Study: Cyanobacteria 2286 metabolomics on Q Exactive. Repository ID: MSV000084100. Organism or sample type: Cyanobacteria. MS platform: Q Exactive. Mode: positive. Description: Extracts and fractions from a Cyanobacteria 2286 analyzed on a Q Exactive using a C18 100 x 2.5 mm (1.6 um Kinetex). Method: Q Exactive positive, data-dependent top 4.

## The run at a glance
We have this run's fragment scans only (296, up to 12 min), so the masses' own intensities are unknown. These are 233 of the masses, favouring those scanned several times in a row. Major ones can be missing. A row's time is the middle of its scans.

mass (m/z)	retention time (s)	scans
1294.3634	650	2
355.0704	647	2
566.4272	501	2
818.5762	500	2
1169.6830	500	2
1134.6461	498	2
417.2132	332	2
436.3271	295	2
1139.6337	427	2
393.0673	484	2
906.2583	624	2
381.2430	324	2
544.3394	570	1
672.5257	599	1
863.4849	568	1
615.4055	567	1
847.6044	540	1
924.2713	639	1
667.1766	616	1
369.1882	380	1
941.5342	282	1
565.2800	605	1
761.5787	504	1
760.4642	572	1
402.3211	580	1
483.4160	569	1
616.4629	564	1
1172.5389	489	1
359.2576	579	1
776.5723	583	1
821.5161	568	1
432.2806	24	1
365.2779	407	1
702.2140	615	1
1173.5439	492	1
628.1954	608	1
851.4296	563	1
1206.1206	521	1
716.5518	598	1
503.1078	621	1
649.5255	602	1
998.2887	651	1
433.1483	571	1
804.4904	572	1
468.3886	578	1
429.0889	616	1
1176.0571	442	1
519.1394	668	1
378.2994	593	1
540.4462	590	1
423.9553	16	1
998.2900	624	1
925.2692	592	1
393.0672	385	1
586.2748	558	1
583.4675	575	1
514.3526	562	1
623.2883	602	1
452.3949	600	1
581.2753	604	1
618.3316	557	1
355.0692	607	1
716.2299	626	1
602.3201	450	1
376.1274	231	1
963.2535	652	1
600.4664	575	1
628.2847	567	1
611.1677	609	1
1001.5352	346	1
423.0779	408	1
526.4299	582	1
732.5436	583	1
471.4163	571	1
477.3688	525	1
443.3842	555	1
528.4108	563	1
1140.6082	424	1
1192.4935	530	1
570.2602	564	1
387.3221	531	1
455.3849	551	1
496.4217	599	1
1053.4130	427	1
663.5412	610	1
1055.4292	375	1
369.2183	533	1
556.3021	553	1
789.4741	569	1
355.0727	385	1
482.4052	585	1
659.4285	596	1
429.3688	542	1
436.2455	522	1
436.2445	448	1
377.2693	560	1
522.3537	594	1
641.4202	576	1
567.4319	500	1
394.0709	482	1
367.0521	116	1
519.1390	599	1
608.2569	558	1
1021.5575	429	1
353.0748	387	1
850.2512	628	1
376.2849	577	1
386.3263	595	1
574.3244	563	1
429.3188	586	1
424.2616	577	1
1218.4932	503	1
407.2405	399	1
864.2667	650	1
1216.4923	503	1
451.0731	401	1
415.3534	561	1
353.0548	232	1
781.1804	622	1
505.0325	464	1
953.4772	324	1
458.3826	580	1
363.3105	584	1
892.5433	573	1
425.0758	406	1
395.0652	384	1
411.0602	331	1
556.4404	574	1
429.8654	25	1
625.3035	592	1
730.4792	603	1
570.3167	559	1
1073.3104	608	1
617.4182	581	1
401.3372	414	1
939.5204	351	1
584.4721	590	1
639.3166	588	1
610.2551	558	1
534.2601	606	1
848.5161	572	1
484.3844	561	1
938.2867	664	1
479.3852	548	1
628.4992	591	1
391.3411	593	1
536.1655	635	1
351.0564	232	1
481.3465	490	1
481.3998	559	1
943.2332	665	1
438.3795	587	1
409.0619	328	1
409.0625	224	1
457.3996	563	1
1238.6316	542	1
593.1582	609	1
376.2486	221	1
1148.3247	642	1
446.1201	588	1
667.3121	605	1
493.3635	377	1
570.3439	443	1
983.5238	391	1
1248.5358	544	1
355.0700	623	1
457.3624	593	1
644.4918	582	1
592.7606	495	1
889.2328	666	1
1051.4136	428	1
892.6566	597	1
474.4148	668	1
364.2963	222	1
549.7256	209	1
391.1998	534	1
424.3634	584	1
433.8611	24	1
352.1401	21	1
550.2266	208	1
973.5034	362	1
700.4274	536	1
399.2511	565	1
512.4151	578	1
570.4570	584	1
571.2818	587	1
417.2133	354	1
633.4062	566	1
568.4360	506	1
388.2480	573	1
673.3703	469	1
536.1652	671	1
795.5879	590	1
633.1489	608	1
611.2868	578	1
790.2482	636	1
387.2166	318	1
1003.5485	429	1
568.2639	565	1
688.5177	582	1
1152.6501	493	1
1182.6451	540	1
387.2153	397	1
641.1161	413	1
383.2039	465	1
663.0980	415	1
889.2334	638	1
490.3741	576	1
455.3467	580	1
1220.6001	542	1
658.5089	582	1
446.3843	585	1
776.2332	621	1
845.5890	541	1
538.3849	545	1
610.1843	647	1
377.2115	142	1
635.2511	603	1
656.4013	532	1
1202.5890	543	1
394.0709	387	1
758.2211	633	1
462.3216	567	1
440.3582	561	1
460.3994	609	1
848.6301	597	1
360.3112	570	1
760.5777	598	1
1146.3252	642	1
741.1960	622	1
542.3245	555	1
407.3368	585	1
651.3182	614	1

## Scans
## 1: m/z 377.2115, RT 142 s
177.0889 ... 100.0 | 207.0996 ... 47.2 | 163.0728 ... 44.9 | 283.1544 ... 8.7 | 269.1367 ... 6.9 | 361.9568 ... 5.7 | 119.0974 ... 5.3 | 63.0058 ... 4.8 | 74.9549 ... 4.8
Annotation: COCN(CO)c1nc(N(COC)COC)nc(N(COC)COC)n1; C14H28N6O6, [M+H]+. No standard was run. (p = 0.93).
Possible structures for C14H28N6O6 [M+H]+ (probability): COCN(CO)c1nc(N(COC)COC)nc(N(COC)COC)n1 (93%); not listed (7%)

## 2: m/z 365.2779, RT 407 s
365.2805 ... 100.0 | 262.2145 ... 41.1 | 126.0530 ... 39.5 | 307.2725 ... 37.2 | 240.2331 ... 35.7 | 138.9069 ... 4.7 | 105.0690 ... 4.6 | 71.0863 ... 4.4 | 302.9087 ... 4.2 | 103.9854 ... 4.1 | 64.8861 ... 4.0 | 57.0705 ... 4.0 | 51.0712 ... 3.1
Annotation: Lauramidopropyl betaine, CCCCCCCCCCCC(=O)NCCC[N+](C)(C)CC(=O)[O-] or a close isomer (C19H38N2O3, [M+Na]+). (p = 0.92)

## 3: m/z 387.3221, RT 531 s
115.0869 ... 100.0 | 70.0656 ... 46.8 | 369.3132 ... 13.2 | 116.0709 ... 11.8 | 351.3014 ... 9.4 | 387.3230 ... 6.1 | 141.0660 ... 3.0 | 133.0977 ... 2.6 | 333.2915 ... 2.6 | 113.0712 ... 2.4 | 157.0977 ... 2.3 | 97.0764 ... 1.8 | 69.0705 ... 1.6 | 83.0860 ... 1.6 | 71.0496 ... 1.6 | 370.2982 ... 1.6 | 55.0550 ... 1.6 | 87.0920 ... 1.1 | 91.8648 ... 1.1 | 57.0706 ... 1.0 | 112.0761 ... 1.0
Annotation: Tentative: 3-hydroxyhexadecanoyl ornithine (C21H42N2O4, [M+H]+), CCCCCCCCCCCCCC(O)CC(=O)NC(CCCN)C(=O)O, or a close isomer. Chain, branch and double-bond positions are not determined.

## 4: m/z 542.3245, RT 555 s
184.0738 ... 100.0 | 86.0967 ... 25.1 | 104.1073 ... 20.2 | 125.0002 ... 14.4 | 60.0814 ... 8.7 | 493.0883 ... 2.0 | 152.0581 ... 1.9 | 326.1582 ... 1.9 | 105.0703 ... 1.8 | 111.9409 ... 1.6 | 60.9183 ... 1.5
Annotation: LPC 20:5, C28H48NO7P, [M+H]+; lysophosphatidylcholine by its class-specific fragments.

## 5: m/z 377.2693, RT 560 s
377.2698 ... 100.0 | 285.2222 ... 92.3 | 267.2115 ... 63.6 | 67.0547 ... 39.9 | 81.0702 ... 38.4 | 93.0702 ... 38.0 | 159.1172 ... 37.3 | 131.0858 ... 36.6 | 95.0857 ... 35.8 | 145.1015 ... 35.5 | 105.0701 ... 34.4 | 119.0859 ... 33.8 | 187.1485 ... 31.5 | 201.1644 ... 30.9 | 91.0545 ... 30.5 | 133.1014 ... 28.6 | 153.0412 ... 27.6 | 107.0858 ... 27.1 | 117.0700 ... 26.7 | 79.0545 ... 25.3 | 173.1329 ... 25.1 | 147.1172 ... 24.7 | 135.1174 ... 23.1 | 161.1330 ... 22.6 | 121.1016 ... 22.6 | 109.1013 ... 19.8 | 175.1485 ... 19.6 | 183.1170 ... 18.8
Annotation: Likely the lipid MG 20:5 (C23H36O4, [M+H]+). (p = 0.74)

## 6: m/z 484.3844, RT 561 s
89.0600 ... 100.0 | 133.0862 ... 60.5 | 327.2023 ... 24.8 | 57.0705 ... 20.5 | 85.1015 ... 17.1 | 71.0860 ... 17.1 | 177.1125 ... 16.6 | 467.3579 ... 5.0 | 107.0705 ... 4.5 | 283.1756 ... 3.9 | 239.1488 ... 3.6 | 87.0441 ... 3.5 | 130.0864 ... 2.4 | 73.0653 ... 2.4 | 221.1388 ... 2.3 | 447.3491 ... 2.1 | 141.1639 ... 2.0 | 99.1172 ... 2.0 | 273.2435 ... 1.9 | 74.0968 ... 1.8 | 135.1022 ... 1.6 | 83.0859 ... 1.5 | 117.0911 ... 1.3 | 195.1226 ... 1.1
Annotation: Tentatively CCCCCCCCCCOCCOCCOCCOCCOCCOCCOCCO or a related isomer (C24H50O8, [M+NH4]+). (p = 0.67)

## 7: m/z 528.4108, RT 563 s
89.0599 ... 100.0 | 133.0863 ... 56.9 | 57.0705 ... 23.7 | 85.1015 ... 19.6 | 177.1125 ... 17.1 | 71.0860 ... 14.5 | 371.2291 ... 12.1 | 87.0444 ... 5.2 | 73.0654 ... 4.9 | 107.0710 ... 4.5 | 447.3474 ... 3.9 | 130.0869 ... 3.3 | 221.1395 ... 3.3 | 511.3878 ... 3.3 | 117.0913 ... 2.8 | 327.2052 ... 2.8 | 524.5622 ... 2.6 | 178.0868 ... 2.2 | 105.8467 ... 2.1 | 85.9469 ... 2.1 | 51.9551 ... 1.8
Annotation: Likely CCCCCCCCCCOCCOCCOCCOCCOCCOCCOCCOCCO or a close isomer (C26H54O9, [M+NH4]+). (p = 0.70)

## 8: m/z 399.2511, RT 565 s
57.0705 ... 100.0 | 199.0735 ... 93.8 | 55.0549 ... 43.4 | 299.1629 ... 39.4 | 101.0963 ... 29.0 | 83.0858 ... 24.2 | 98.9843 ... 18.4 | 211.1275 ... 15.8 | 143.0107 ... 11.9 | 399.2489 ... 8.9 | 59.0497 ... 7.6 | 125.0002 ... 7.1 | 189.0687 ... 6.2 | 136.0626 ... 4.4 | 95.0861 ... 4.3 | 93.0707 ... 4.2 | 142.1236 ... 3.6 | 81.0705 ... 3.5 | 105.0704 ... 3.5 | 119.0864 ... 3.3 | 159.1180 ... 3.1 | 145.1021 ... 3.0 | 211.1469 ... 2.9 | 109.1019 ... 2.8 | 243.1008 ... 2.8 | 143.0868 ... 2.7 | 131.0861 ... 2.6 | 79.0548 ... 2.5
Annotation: Tri(butoxyethyl)phosphate, CCCCOCCOP(=O)(OCCOCCCC)OCCOCCCC; C18H39O7P, [M+H]+. No standard was run. (p = 0.95).
Possible structures for C18H39O7P [M+H]+ (probability): Tri(butoxyethyl)phosphate, CCCCOCCOP(=O)(OCCOCCCC)OCCOCCCC (95%); not listed (5%)

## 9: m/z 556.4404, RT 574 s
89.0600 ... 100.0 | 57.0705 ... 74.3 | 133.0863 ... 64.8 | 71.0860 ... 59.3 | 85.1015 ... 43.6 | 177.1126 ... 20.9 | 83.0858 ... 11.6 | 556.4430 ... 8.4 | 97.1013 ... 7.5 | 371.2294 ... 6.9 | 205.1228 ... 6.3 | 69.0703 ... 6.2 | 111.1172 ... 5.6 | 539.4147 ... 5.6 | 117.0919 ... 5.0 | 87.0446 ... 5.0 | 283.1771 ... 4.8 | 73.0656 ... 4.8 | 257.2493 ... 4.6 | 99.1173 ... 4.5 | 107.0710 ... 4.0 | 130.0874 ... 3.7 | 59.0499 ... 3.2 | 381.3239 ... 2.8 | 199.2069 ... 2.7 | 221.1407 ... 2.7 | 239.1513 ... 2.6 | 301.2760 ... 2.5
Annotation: Likely Octaethylene glycol monododecyl ether, CCCCCCCCCCCCOCCOCCOCCOCCOCCOCCOCCOCCO or a close isomer (C28H58O9, [M+NH4]+). (p = 0.73) Class: Organooxygen compounds.

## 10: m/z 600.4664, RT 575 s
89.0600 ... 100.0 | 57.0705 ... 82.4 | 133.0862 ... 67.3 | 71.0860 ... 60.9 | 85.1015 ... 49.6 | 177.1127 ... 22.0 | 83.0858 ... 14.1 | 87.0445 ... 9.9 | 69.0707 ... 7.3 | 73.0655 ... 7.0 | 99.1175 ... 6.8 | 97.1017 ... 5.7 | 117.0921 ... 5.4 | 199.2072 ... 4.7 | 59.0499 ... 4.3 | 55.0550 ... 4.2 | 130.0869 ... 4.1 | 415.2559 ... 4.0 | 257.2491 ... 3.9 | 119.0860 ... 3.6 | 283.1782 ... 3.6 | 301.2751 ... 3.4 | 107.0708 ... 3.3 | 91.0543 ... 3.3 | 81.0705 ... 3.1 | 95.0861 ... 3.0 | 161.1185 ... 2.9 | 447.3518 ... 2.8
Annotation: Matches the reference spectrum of Polidocanol. Formula C30H62O10, ion [M+NH4]+, structure C(CCCCCCC)CCCCOCCOCCOCCOCCOCCOCCOCCOCCOCCO. Chain, branch and double-bond positions are not determined.

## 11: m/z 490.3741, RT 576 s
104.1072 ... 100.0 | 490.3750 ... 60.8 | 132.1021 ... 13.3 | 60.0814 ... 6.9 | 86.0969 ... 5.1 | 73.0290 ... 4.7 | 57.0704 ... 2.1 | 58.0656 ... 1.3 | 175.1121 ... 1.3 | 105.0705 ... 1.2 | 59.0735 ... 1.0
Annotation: Likely LDGCC 16:0, CCCCCCCCCCCCCCCC(=O)OCC(O)COC(OCC[N+](C)(C)C)C(=O)[O-] or a close isomer (C26H51NO7, [M+H]+). (p = 0.83)

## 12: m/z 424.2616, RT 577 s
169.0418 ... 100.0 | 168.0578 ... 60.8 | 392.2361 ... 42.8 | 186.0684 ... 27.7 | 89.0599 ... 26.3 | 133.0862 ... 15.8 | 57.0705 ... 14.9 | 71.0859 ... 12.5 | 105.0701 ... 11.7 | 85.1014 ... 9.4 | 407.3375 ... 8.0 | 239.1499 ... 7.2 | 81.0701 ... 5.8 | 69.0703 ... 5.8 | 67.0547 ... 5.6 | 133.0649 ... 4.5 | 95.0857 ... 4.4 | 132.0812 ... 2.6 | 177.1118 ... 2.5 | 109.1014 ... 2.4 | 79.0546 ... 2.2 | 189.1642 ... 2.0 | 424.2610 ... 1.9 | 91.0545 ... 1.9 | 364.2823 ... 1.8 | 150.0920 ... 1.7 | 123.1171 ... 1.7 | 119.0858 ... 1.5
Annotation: Tentatively Malyngamide K, CCCCCCCC(CC=CCCC(=O)NCC(=CCl)C1=CCCCC1=O)OC or a related isomer (C24H38ClNO3, [M+H]+). (p = 0.59)

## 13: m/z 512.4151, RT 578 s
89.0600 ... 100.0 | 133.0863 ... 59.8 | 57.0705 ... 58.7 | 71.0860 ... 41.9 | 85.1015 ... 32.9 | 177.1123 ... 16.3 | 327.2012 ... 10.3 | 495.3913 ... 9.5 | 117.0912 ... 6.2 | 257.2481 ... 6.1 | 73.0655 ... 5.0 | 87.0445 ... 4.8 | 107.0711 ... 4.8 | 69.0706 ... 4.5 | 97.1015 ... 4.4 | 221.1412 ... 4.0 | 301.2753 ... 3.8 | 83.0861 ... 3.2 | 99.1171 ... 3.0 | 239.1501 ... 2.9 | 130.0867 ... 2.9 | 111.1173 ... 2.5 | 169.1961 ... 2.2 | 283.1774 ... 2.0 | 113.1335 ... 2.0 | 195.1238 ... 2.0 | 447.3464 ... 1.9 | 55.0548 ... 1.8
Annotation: Tentatively Dodecylheptaglycol, CCCCCCCCCCCCOCCOCCOCCOCCOCCOCCOCCO or a related isomer (C26H54O8, [M+NH4]+). (p = 0.54)

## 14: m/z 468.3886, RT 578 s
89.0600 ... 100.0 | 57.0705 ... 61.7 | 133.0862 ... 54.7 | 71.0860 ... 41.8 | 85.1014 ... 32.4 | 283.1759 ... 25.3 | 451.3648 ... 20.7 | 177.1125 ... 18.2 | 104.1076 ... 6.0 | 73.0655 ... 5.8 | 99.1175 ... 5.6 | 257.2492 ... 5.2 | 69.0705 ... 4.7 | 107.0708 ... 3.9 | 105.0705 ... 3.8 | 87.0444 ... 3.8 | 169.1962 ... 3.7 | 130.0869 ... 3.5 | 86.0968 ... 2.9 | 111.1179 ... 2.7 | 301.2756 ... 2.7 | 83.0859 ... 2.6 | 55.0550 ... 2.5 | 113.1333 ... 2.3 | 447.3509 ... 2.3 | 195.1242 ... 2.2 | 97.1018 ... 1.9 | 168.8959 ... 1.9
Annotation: Tentatively Hexaethylene glycol monododecyl ether, CCCCCCCCCCCCOCCOCCOCCOCCOCCOCCO or a related isomer (C24H50O7, [M+NH4]+). (p = 0.57) Class: Organooxygen compounds.

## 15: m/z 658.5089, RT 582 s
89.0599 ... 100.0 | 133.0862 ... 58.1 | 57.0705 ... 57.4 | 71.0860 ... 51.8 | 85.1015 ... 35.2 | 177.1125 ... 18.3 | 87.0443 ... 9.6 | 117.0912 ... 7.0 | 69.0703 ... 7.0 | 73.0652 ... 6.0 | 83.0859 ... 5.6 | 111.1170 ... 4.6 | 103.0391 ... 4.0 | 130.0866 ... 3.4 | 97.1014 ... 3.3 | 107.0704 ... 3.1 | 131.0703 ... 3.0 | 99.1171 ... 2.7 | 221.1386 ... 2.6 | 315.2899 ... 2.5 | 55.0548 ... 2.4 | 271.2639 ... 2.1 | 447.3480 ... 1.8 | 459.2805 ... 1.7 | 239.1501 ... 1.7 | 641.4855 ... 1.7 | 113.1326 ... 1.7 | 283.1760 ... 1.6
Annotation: Tentatively C13-Alcohol-10-ethoxylate, CCCCCCCCCCCCCOCCOCCOCCOCCOCCOCCOCCOCCOCCOCCO or a related isomer (C33H68O11, [M+NH4]+). (p = 0.53).
Possible structures for C33H68O11 [M+NH4]+ (probability): C13-Alcohol-10-ethoxylate, CCCCCCCCCCCCCOCCOCCOCCOCCOCCOCCOCCOCCOCCOCCO (38%); CC(C)CCCCCCCCCCOCCOCCOCCOCCOCCOCCOCCOCCOCCOCCO (4%); not listed (58%)

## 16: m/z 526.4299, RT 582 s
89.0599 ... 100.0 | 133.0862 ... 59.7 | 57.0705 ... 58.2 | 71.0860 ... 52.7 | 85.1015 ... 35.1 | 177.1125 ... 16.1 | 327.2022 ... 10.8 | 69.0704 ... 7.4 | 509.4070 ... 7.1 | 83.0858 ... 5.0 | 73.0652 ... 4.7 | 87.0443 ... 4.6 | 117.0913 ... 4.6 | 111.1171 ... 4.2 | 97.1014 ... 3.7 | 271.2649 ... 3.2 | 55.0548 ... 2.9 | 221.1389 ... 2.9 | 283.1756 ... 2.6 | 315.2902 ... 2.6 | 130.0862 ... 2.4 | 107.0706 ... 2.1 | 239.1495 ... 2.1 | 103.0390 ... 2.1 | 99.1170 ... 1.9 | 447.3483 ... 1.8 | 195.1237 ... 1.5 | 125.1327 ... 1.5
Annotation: Tentatively CCCCCCCCCCCCCOCCOCCOCCOCCOCCOCCOCCO or a related isomer (C27H56O8, [M+NH4]+). (p = 0.69)

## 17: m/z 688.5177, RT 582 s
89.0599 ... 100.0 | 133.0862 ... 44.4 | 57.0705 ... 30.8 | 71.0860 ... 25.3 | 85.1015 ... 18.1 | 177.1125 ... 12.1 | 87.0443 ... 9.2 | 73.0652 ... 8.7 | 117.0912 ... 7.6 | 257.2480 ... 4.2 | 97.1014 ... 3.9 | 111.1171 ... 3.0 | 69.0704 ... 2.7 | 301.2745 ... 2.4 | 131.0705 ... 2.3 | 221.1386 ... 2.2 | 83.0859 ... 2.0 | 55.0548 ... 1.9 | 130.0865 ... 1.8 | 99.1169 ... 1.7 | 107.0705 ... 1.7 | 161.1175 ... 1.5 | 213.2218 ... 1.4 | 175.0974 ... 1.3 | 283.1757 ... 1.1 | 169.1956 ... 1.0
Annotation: Tentatively CCCCCCCCCCCCOCCOCCOCCOCCOCCOCCOCCOCCOCCOCCOCCO or a related isomer (C34H70O12, [M+NH4]+). (p = 0.57)

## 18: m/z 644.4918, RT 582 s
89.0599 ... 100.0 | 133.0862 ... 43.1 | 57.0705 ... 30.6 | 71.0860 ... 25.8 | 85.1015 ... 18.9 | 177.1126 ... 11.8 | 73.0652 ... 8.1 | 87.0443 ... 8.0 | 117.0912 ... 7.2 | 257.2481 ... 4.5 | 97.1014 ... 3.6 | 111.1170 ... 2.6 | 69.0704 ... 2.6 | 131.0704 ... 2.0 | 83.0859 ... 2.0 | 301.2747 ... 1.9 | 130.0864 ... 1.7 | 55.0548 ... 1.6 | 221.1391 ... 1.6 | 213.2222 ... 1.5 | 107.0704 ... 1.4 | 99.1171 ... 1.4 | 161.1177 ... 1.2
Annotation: Tentatively CCCCCCCCCCCCOCCOCCOCCOCCOCCOCCOCCOCCOCCOCCO or a related isomer (C32H66O11, [M+NH4]+). (p = 0.54)

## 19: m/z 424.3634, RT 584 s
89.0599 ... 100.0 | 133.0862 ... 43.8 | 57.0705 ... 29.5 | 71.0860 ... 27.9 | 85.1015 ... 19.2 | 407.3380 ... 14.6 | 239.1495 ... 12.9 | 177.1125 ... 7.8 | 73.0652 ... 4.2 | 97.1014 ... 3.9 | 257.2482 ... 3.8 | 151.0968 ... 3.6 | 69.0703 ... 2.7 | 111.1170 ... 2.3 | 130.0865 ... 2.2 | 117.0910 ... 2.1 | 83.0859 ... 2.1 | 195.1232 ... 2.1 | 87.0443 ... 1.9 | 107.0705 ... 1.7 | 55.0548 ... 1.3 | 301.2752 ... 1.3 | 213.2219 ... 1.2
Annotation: Tentatively Laureth-5, CCCCCCCCCCCCOCCOCCOCCOCCOCCO or a related isomer (C22H46O6, [M+NH4]+). (p = 0.69)

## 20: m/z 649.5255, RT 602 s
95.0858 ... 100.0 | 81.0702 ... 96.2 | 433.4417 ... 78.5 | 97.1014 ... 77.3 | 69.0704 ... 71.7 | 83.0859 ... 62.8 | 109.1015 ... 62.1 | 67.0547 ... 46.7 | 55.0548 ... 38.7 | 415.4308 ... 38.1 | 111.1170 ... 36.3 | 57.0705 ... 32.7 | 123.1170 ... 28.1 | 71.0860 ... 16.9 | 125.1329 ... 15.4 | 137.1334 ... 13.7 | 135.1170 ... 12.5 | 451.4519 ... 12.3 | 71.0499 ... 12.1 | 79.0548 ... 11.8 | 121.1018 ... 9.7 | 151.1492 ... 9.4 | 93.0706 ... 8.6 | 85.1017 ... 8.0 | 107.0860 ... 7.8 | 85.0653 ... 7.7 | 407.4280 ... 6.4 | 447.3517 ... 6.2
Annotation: Tentatively 1-(O-glucopyranosyl)-(1,3R,27S,29R)-triacontanetetrol, CC(O)CC(O)CCCCCCCCCCCCCCCCCCCCCCCC(O)CCOC1OC(CO)C(O)C(O)C1O or a related isomer (C36H72O9, [M+H]+). (p = 0.54) Class: Fatty Acyls.

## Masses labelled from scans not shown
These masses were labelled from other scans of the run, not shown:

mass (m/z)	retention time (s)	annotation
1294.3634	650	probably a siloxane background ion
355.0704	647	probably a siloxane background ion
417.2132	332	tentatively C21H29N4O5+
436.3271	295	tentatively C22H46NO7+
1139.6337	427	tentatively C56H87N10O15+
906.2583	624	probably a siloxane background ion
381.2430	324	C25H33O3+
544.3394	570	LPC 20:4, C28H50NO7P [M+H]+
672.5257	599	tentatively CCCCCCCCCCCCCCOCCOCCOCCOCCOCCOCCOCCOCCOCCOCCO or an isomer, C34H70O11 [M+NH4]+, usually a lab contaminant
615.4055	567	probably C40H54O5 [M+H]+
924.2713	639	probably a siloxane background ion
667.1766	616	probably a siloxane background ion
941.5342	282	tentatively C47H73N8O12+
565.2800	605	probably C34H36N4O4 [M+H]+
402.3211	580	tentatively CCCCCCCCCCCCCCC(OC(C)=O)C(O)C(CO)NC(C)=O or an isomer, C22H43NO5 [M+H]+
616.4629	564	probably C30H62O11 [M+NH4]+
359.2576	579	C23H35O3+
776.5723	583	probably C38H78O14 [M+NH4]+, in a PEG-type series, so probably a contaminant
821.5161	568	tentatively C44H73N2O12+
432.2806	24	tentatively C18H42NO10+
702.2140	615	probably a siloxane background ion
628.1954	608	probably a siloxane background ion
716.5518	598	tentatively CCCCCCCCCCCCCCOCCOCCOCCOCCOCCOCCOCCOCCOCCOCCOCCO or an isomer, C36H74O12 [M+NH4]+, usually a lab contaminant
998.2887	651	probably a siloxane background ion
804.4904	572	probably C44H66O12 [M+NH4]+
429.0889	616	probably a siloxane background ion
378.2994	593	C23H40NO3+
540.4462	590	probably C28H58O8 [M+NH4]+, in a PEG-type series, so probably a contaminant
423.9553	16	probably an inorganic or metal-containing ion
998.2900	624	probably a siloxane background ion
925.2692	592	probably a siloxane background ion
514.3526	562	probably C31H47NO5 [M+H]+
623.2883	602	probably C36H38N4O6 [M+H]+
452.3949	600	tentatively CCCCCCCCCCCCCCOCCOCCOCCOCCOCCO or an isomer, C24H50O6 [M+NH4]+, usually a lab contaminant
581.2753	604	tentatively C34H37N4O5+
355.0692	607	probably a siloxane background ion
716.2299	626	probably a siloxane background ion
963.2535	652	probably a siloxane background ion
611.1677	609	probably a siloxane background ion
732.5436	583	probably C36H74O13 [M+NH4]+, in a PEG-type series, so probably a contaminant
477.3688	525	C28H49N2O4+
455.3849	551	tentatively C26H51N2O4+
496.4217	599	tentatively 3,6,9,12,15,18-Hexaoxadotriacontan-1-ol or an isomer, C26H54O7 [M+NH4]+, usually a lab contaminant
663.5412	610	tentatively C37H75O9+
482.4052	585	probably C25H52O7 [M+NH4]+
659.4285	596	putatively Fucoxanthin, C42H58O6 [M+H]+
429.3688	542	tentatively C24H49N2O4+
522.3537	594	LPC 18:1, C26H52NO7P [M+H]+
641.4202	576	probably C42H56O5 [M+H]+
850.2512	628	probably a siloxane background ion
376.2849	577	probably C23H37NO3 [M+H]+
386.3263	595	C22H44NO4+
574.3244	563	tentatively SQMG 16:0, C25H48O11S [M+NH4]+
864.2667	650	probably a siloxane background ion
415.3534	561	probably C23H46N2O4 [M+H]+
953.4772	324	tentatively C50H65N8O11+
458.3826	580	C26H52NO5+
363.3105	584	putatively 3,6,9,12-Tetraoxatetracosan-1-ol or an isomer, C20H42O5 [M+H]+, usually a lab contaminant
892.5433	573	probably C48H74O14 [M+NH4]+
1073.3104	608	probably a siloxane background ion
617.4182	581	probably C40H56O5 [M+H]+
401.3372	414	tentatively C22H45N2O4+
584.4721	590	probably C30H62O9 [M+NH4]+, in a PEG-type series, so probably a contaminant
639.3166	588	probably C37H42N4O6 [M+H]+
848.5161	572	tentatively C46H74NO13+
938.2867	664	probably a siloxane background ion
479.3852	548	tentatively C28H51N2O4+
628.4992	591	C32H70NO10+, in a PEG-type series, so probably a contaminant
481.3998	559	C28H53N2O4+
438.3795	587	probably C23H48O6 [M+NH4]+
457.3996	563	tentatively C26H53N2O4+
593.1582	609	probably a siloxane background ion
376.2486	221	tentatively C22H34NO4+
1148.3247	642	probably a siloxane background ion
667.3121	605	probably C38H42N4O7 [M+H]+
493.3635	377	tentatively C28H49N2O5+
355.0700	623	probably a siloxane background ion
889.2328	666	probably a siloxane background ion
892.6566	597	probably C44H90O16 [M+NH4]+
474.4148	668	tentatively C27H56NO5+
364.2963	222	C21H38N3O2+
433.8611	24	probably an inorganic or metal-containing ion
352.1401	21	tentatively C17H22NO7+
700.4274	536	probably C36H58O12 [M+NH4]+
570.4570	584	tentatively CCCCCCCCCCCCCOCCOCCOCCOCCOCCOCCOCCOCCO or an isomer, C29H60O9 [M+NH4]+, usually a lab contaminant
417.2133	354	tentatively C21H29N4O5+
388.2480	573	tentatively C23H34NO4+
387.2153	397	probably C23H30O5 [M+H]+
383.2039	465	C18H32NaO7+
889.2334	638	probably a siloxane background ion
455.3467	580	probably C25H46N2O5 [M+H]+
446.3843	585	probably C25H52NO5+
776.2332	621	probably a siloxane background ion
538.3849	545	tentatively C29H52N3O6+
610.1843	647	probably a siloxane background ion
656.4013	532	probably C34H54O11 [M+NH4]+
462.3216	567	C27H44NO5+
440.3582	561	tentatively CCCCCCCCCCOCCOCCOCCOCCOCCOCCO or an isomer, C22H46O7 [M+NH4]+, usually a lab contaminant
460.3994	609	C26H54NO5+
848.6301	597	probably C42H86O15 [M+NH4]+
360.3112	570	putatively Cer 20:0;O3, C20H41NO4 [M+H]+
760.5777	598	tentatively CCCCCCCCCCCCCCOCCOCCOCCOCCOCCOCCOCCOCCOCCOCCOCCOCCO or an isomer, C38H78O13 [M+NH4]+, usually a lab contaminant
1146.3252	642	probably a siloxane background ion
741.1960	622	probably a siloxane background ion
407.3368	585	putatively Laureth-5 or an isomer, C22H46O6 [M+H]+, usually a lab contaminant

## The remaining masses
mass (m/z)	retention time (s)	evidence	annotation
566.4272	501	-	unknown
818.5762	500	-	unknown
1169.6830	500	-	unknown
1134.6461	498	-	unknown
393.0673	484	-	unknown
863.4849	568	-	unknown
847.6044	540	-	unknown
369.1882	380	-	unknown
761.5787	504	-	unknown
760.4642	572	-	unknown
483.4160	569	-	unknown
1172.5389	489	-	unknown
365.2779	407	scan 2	Lauramidopropyl betaine or an isomer, C19H38N2O3 [M+Na]+, usually a lab contaminant
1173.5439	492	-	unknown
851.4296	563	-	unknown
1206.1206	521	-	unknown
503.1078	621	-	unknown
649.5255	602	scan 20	tentatively 1-(O-glucopyranosyl)-(1,3R,27S,29R)-triacontanetetrol or an isomer, C36H72O9 [M+H]+
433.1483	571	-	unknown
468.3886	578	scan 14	tentatively Hexaethylene glycol monododecyl ether or an isomer, C24H50O7 [M+NH4]+, usually a lab contaminant
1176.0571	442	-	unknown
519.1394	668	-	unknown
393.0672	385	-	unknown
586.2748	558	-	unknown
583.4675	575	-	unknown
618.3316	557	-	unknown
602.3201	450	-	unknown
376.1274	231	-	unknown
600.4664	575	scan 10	putatively Polidocanol or an isomer, C30H62O10 [M+NH4]+, usually a lab contaminant
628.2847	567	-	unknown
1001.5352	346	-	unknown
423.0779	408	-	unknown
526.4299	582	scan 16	tentatively CCCCCCCCCCCCCOCCOCCOCCOCCOCCOCCOCCO or an isomer, C27H56O8 [M+NH4]+, usually a lab contaminant
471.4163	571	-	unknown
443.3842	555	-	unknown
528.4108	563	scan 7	likely CCCCCCCCCCOCCOCCOCCOCCOCCOCCOCCOCCO or an isomer, C26H54O9 [M+NH4]+, usually a lab contaminant
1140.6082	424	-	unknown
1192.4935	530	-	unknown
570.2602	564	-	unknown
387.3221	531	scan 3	tentatively 3-hydroxyhexadecanoyl ornithine or an isomer, C21H42N2O4 [M+H]+
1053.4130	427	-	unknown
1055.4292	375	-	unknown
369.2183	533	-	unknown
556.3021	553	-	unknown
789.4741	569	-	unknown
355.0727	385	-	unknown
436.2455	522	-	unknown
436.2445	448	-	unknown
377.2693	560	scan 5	likely MG 20:5, C23H36O4 [M+H]+
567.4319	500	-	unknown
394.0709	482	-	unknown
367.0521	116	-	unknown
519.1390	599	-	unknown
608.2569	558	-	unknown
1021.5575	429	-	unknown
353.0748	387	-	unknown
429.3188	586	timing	probably [M+Na]+ of the molecule that gives 407.3368 (putatively Laureth-5 or an isomer), usually a lab contaminant
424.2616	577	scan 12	tentatively Malyngamide K or an isomer, C24H38ClNO3 [M+H]+
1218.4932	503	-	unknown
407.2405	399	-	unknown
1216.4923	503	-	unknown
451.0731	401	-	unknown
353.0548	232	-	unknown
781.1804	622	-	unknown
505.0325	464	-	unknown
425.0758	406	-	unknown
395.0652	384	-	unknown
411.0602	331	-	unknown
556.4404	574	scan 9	likely Octaethylene glycol monododecyl ether or an isomer, C28H58O9 [M+NH4]+, usually a lab contaminant
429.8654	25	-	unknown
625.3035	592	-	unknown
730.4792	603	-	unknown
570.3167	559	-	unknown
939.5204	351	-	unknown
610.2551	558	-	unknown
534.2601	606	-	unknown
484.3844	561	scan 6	tentatively CCCCCCCCCCOCCOCCOCCOCCOCCOCCOCCO or an isomer, C24H50O8 [M+NH4]+, usually a lab contaminant
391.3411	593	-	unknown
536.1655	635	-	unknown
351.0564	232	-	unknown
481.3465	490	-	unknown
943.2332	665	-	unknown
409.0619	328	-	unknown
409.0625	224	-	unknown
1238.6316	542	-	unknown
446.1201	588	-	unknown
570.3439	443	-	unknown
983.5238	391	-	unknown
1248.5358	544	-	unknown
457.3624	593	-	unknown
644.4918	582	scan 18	tentatively CCCCCCCCCCCCOCCOCCOCCOCCOCCOCCOCCOCCOCCOCCO or an isomer, C32H66O11 [M+NH4]+, usually a lab contaminant
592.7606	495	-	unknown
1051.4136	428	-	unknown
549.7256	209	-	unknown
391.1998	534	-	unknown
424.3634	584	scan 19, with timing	probably [M+NH4]+ of the molecule that gives 407.3368 (putatively Laureth-5 or an isomer), usually a lab contaminant
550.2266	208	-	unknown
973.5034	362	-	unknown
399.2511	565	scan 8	Tri(butoxyethyl)phosphate, C18H39O7P [M+H]+, usually a lab contaminant
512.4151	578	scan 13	tentatively Dodecylheptaglycol or an isomer, C26H54O8 [M+NH4]+, usually a lab contaminant
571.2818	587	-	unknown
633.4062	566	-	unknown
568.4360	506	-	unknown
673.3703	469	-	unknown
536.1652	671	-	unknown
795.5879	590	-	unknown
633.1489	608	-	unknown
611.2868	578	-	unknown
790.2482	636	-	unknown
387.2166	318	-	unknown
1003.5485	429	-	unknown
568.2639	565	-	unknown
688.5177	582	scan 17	tentatively CCCCCCCCCCCCOCCOCCOCCOCCOCCOCCOCCOCCOCCOCCOCCO or an isomer, C34H70O12 [M+NH4]+, usually a lab contaminant
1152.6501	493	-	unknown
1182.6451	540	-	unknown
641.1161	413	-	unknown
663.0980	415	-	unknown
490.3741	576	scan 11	likely LDGCC 16:0 or an isomer, C26H51NO7 [M+H]+
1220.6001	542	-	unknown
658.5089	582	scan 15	tentatively C13-Alcohol-10-ethoxylate or an isomer, C33H68O11 [M+NH4]+, usually a lab contaminant
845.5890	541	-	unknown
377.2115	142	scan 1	COCN(CO)c1nc(N(COC)COC)nc(N(COC)COC)n1, C14H28N6O6 [M+H]+, usually a lab contaminant
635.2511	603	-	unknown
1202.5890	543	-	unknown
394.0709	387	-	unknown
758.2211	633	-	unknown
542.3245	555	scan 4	LPC 20:5, C28H48NO7P [M+H]+
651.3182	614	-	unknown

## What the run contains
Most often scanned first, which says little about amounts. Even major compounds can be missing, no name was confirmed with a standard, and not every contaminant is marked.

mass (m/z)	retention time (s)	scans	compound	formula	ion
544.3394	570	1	LPC 20:4	C28H50NO7P	[M+H]+
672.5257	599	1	tentatively CCCCCCCCCCCCCCOCCOCCOCCOCCOCCOCCOCCOCCOCCOCCO or an isomer, usually a lab contaminant	C34H70O11	[M+NH4]+
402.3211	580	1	tentatively CCCCCCCCCCCCCCC(OC(C)=O)C(O)C(CO)NC(C)=O or an isomer	C22H43NO5	[M+H]+
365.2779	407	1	Lauramidopropyl betaine or an isomer, usually a lab contaminant	C19H38N2O3	[M+Na]+
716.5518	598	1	tentatively CCCCCCCCCCCCCCOCCOCCOCCOCCOCCOCCOCCOCCOCCOCCOCCO or an isomer, usually a lab contaminant	C36H74O12	[M+NH4]+
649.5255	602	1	tentatively 1-(O-glucopyranosyl)-(1,3R,27S,29R)-triacontanetetrol or an isomer	C36H72O9	[M+H]+
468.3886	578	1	tentatively Hexaethylene glycol monododecyl ether or an isomer, usually a lab contaminant	C24H50O7	[M+NH4]+
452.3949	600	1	tentatively CCCCCCCCCCCCCCOCCOCCOCCOCCOCCO or an isomer, usually a lab contaminant	C24H50O6	[M+NH4]+
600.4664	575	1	putatively Polidocanol or an isomer, usually a lab contaminant	C30H62O10	[M+NH4]+
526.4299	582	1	tentatively CCCCCCCCCCCCCOCCOCCOCCOCCOCCOCCOCCO or an isomer, usually a lab contaminant	C27H56O8	[M+NH4]+
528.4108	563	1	likely CCCCCCCCCCOCCOCCOCCOCCOCCOCCOCCOCCO or an isomer, usually a lab contaminant	C26H54O9	[M+NH4]+
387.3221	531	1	tentatively 3-hydroxyhexadecanoyl ornithine or an isomer	C21H42N2O4	[M+H]+
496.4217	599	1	tentatively 3,6,9,12,15,18-Hexaoxadotriacontan-1-ol or an isomer, usually a lab contaminant	C26H54O7	[M+NH4]+
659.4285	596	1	putatively Fucoxanthin	C42H58O6	[M+H]+
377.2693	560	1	likely MG 20:5	C23H36O4	[M+H]+
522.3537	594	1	LPC 18:1	C26H52NO7P	[M+H]+
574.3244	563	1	tentatively SQMG 16:0	C25H48O11S	[M+NH4]+
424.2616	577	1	tentatively Malyngamide K or an isomer	C24H38ClNO3	[M+H]+
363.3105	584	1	putatively 3,6,9,12-Tetraoxatetracosan-1-ol or an isomer, usually a lab contaminant	C20H42O5	[M+H]+
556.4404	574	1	likely Octaethylene glycol monododecyl ether or an isomer, usually a lab contaminant	C28H58O9	[M+NH4]+
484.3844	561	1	tentatively CCCCCCCCCCOCCOCCOCCOCCOCCOCCOCCO or an isomer, usually a lab contaminant	C24H50O8	[M+NH4]+
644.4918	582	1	tentatively CCCCCCCCCCCCOCCOCCOCCOCCOCCOCCOCCOCCOCCOCCO or an isomer, usually a lab contaminant	C32H66O11	[M+NH4]+
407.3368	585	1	putatively Laureth-5 or an isomer, usually a lab contaminant	C22H46O6	[M+H]+
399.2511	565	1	Tri(butoxyethyl)phosphate, usually a lab contaminant	C18H39O7P	[M+H]+
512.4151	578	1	tentatively Dodecylheptaglycol or an isomer, usually a lab contaminant	C26H54O8	[M+NH4]+
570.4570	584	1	tentatively CCCCCCCCCCCCCOCCOCCOCCOCCOCCOCCOCCOCCO or an isomer, usually a lab contaminant	C29H60O9	[M+NH4]+
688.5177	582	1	tentatively CCCCCCCCCCCCOCCOCCOCCOCCOCCOCCOCCOCCOCCOCCOCCO or an isomer, usually a lab contaminant	C34H70O12	[M+NH4]+
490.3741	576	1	likely LDGCC 16:0 or an isomer	C26H51NO7	[M+H]+
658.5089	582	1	tentatively C13-Alcohol-10-ethoxylate or an isomer, usually a lab contaminant	C33H68O11	[M+NH4]+
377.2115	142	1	COCN(CO)c1nc(N(COC)COC)nc(N(COC)COC)n1, usually a lab contaminant	C14H28N6O6	[M+H]+
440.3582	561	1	tentatively CCCCCCCCCCOCCOCCOCCOCCOCCOCCO or an isomer, usually a lab contaminant	C22H46O7	[M+NH4]+
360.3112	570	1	putatively Cer 20:0;O3	C20H41NO4	[M+H]+
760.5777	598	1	tentatively CCCCCCCCCCCCCCOCCOCCOCCOCCOCCOCCOCCOCCOCCOCCOCCOCCO or an isomer, usually a lab contaminant	C38H78O13	[M+NH4]+
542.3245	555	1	LPC 20:5	C28H48NO7P	[M+H]+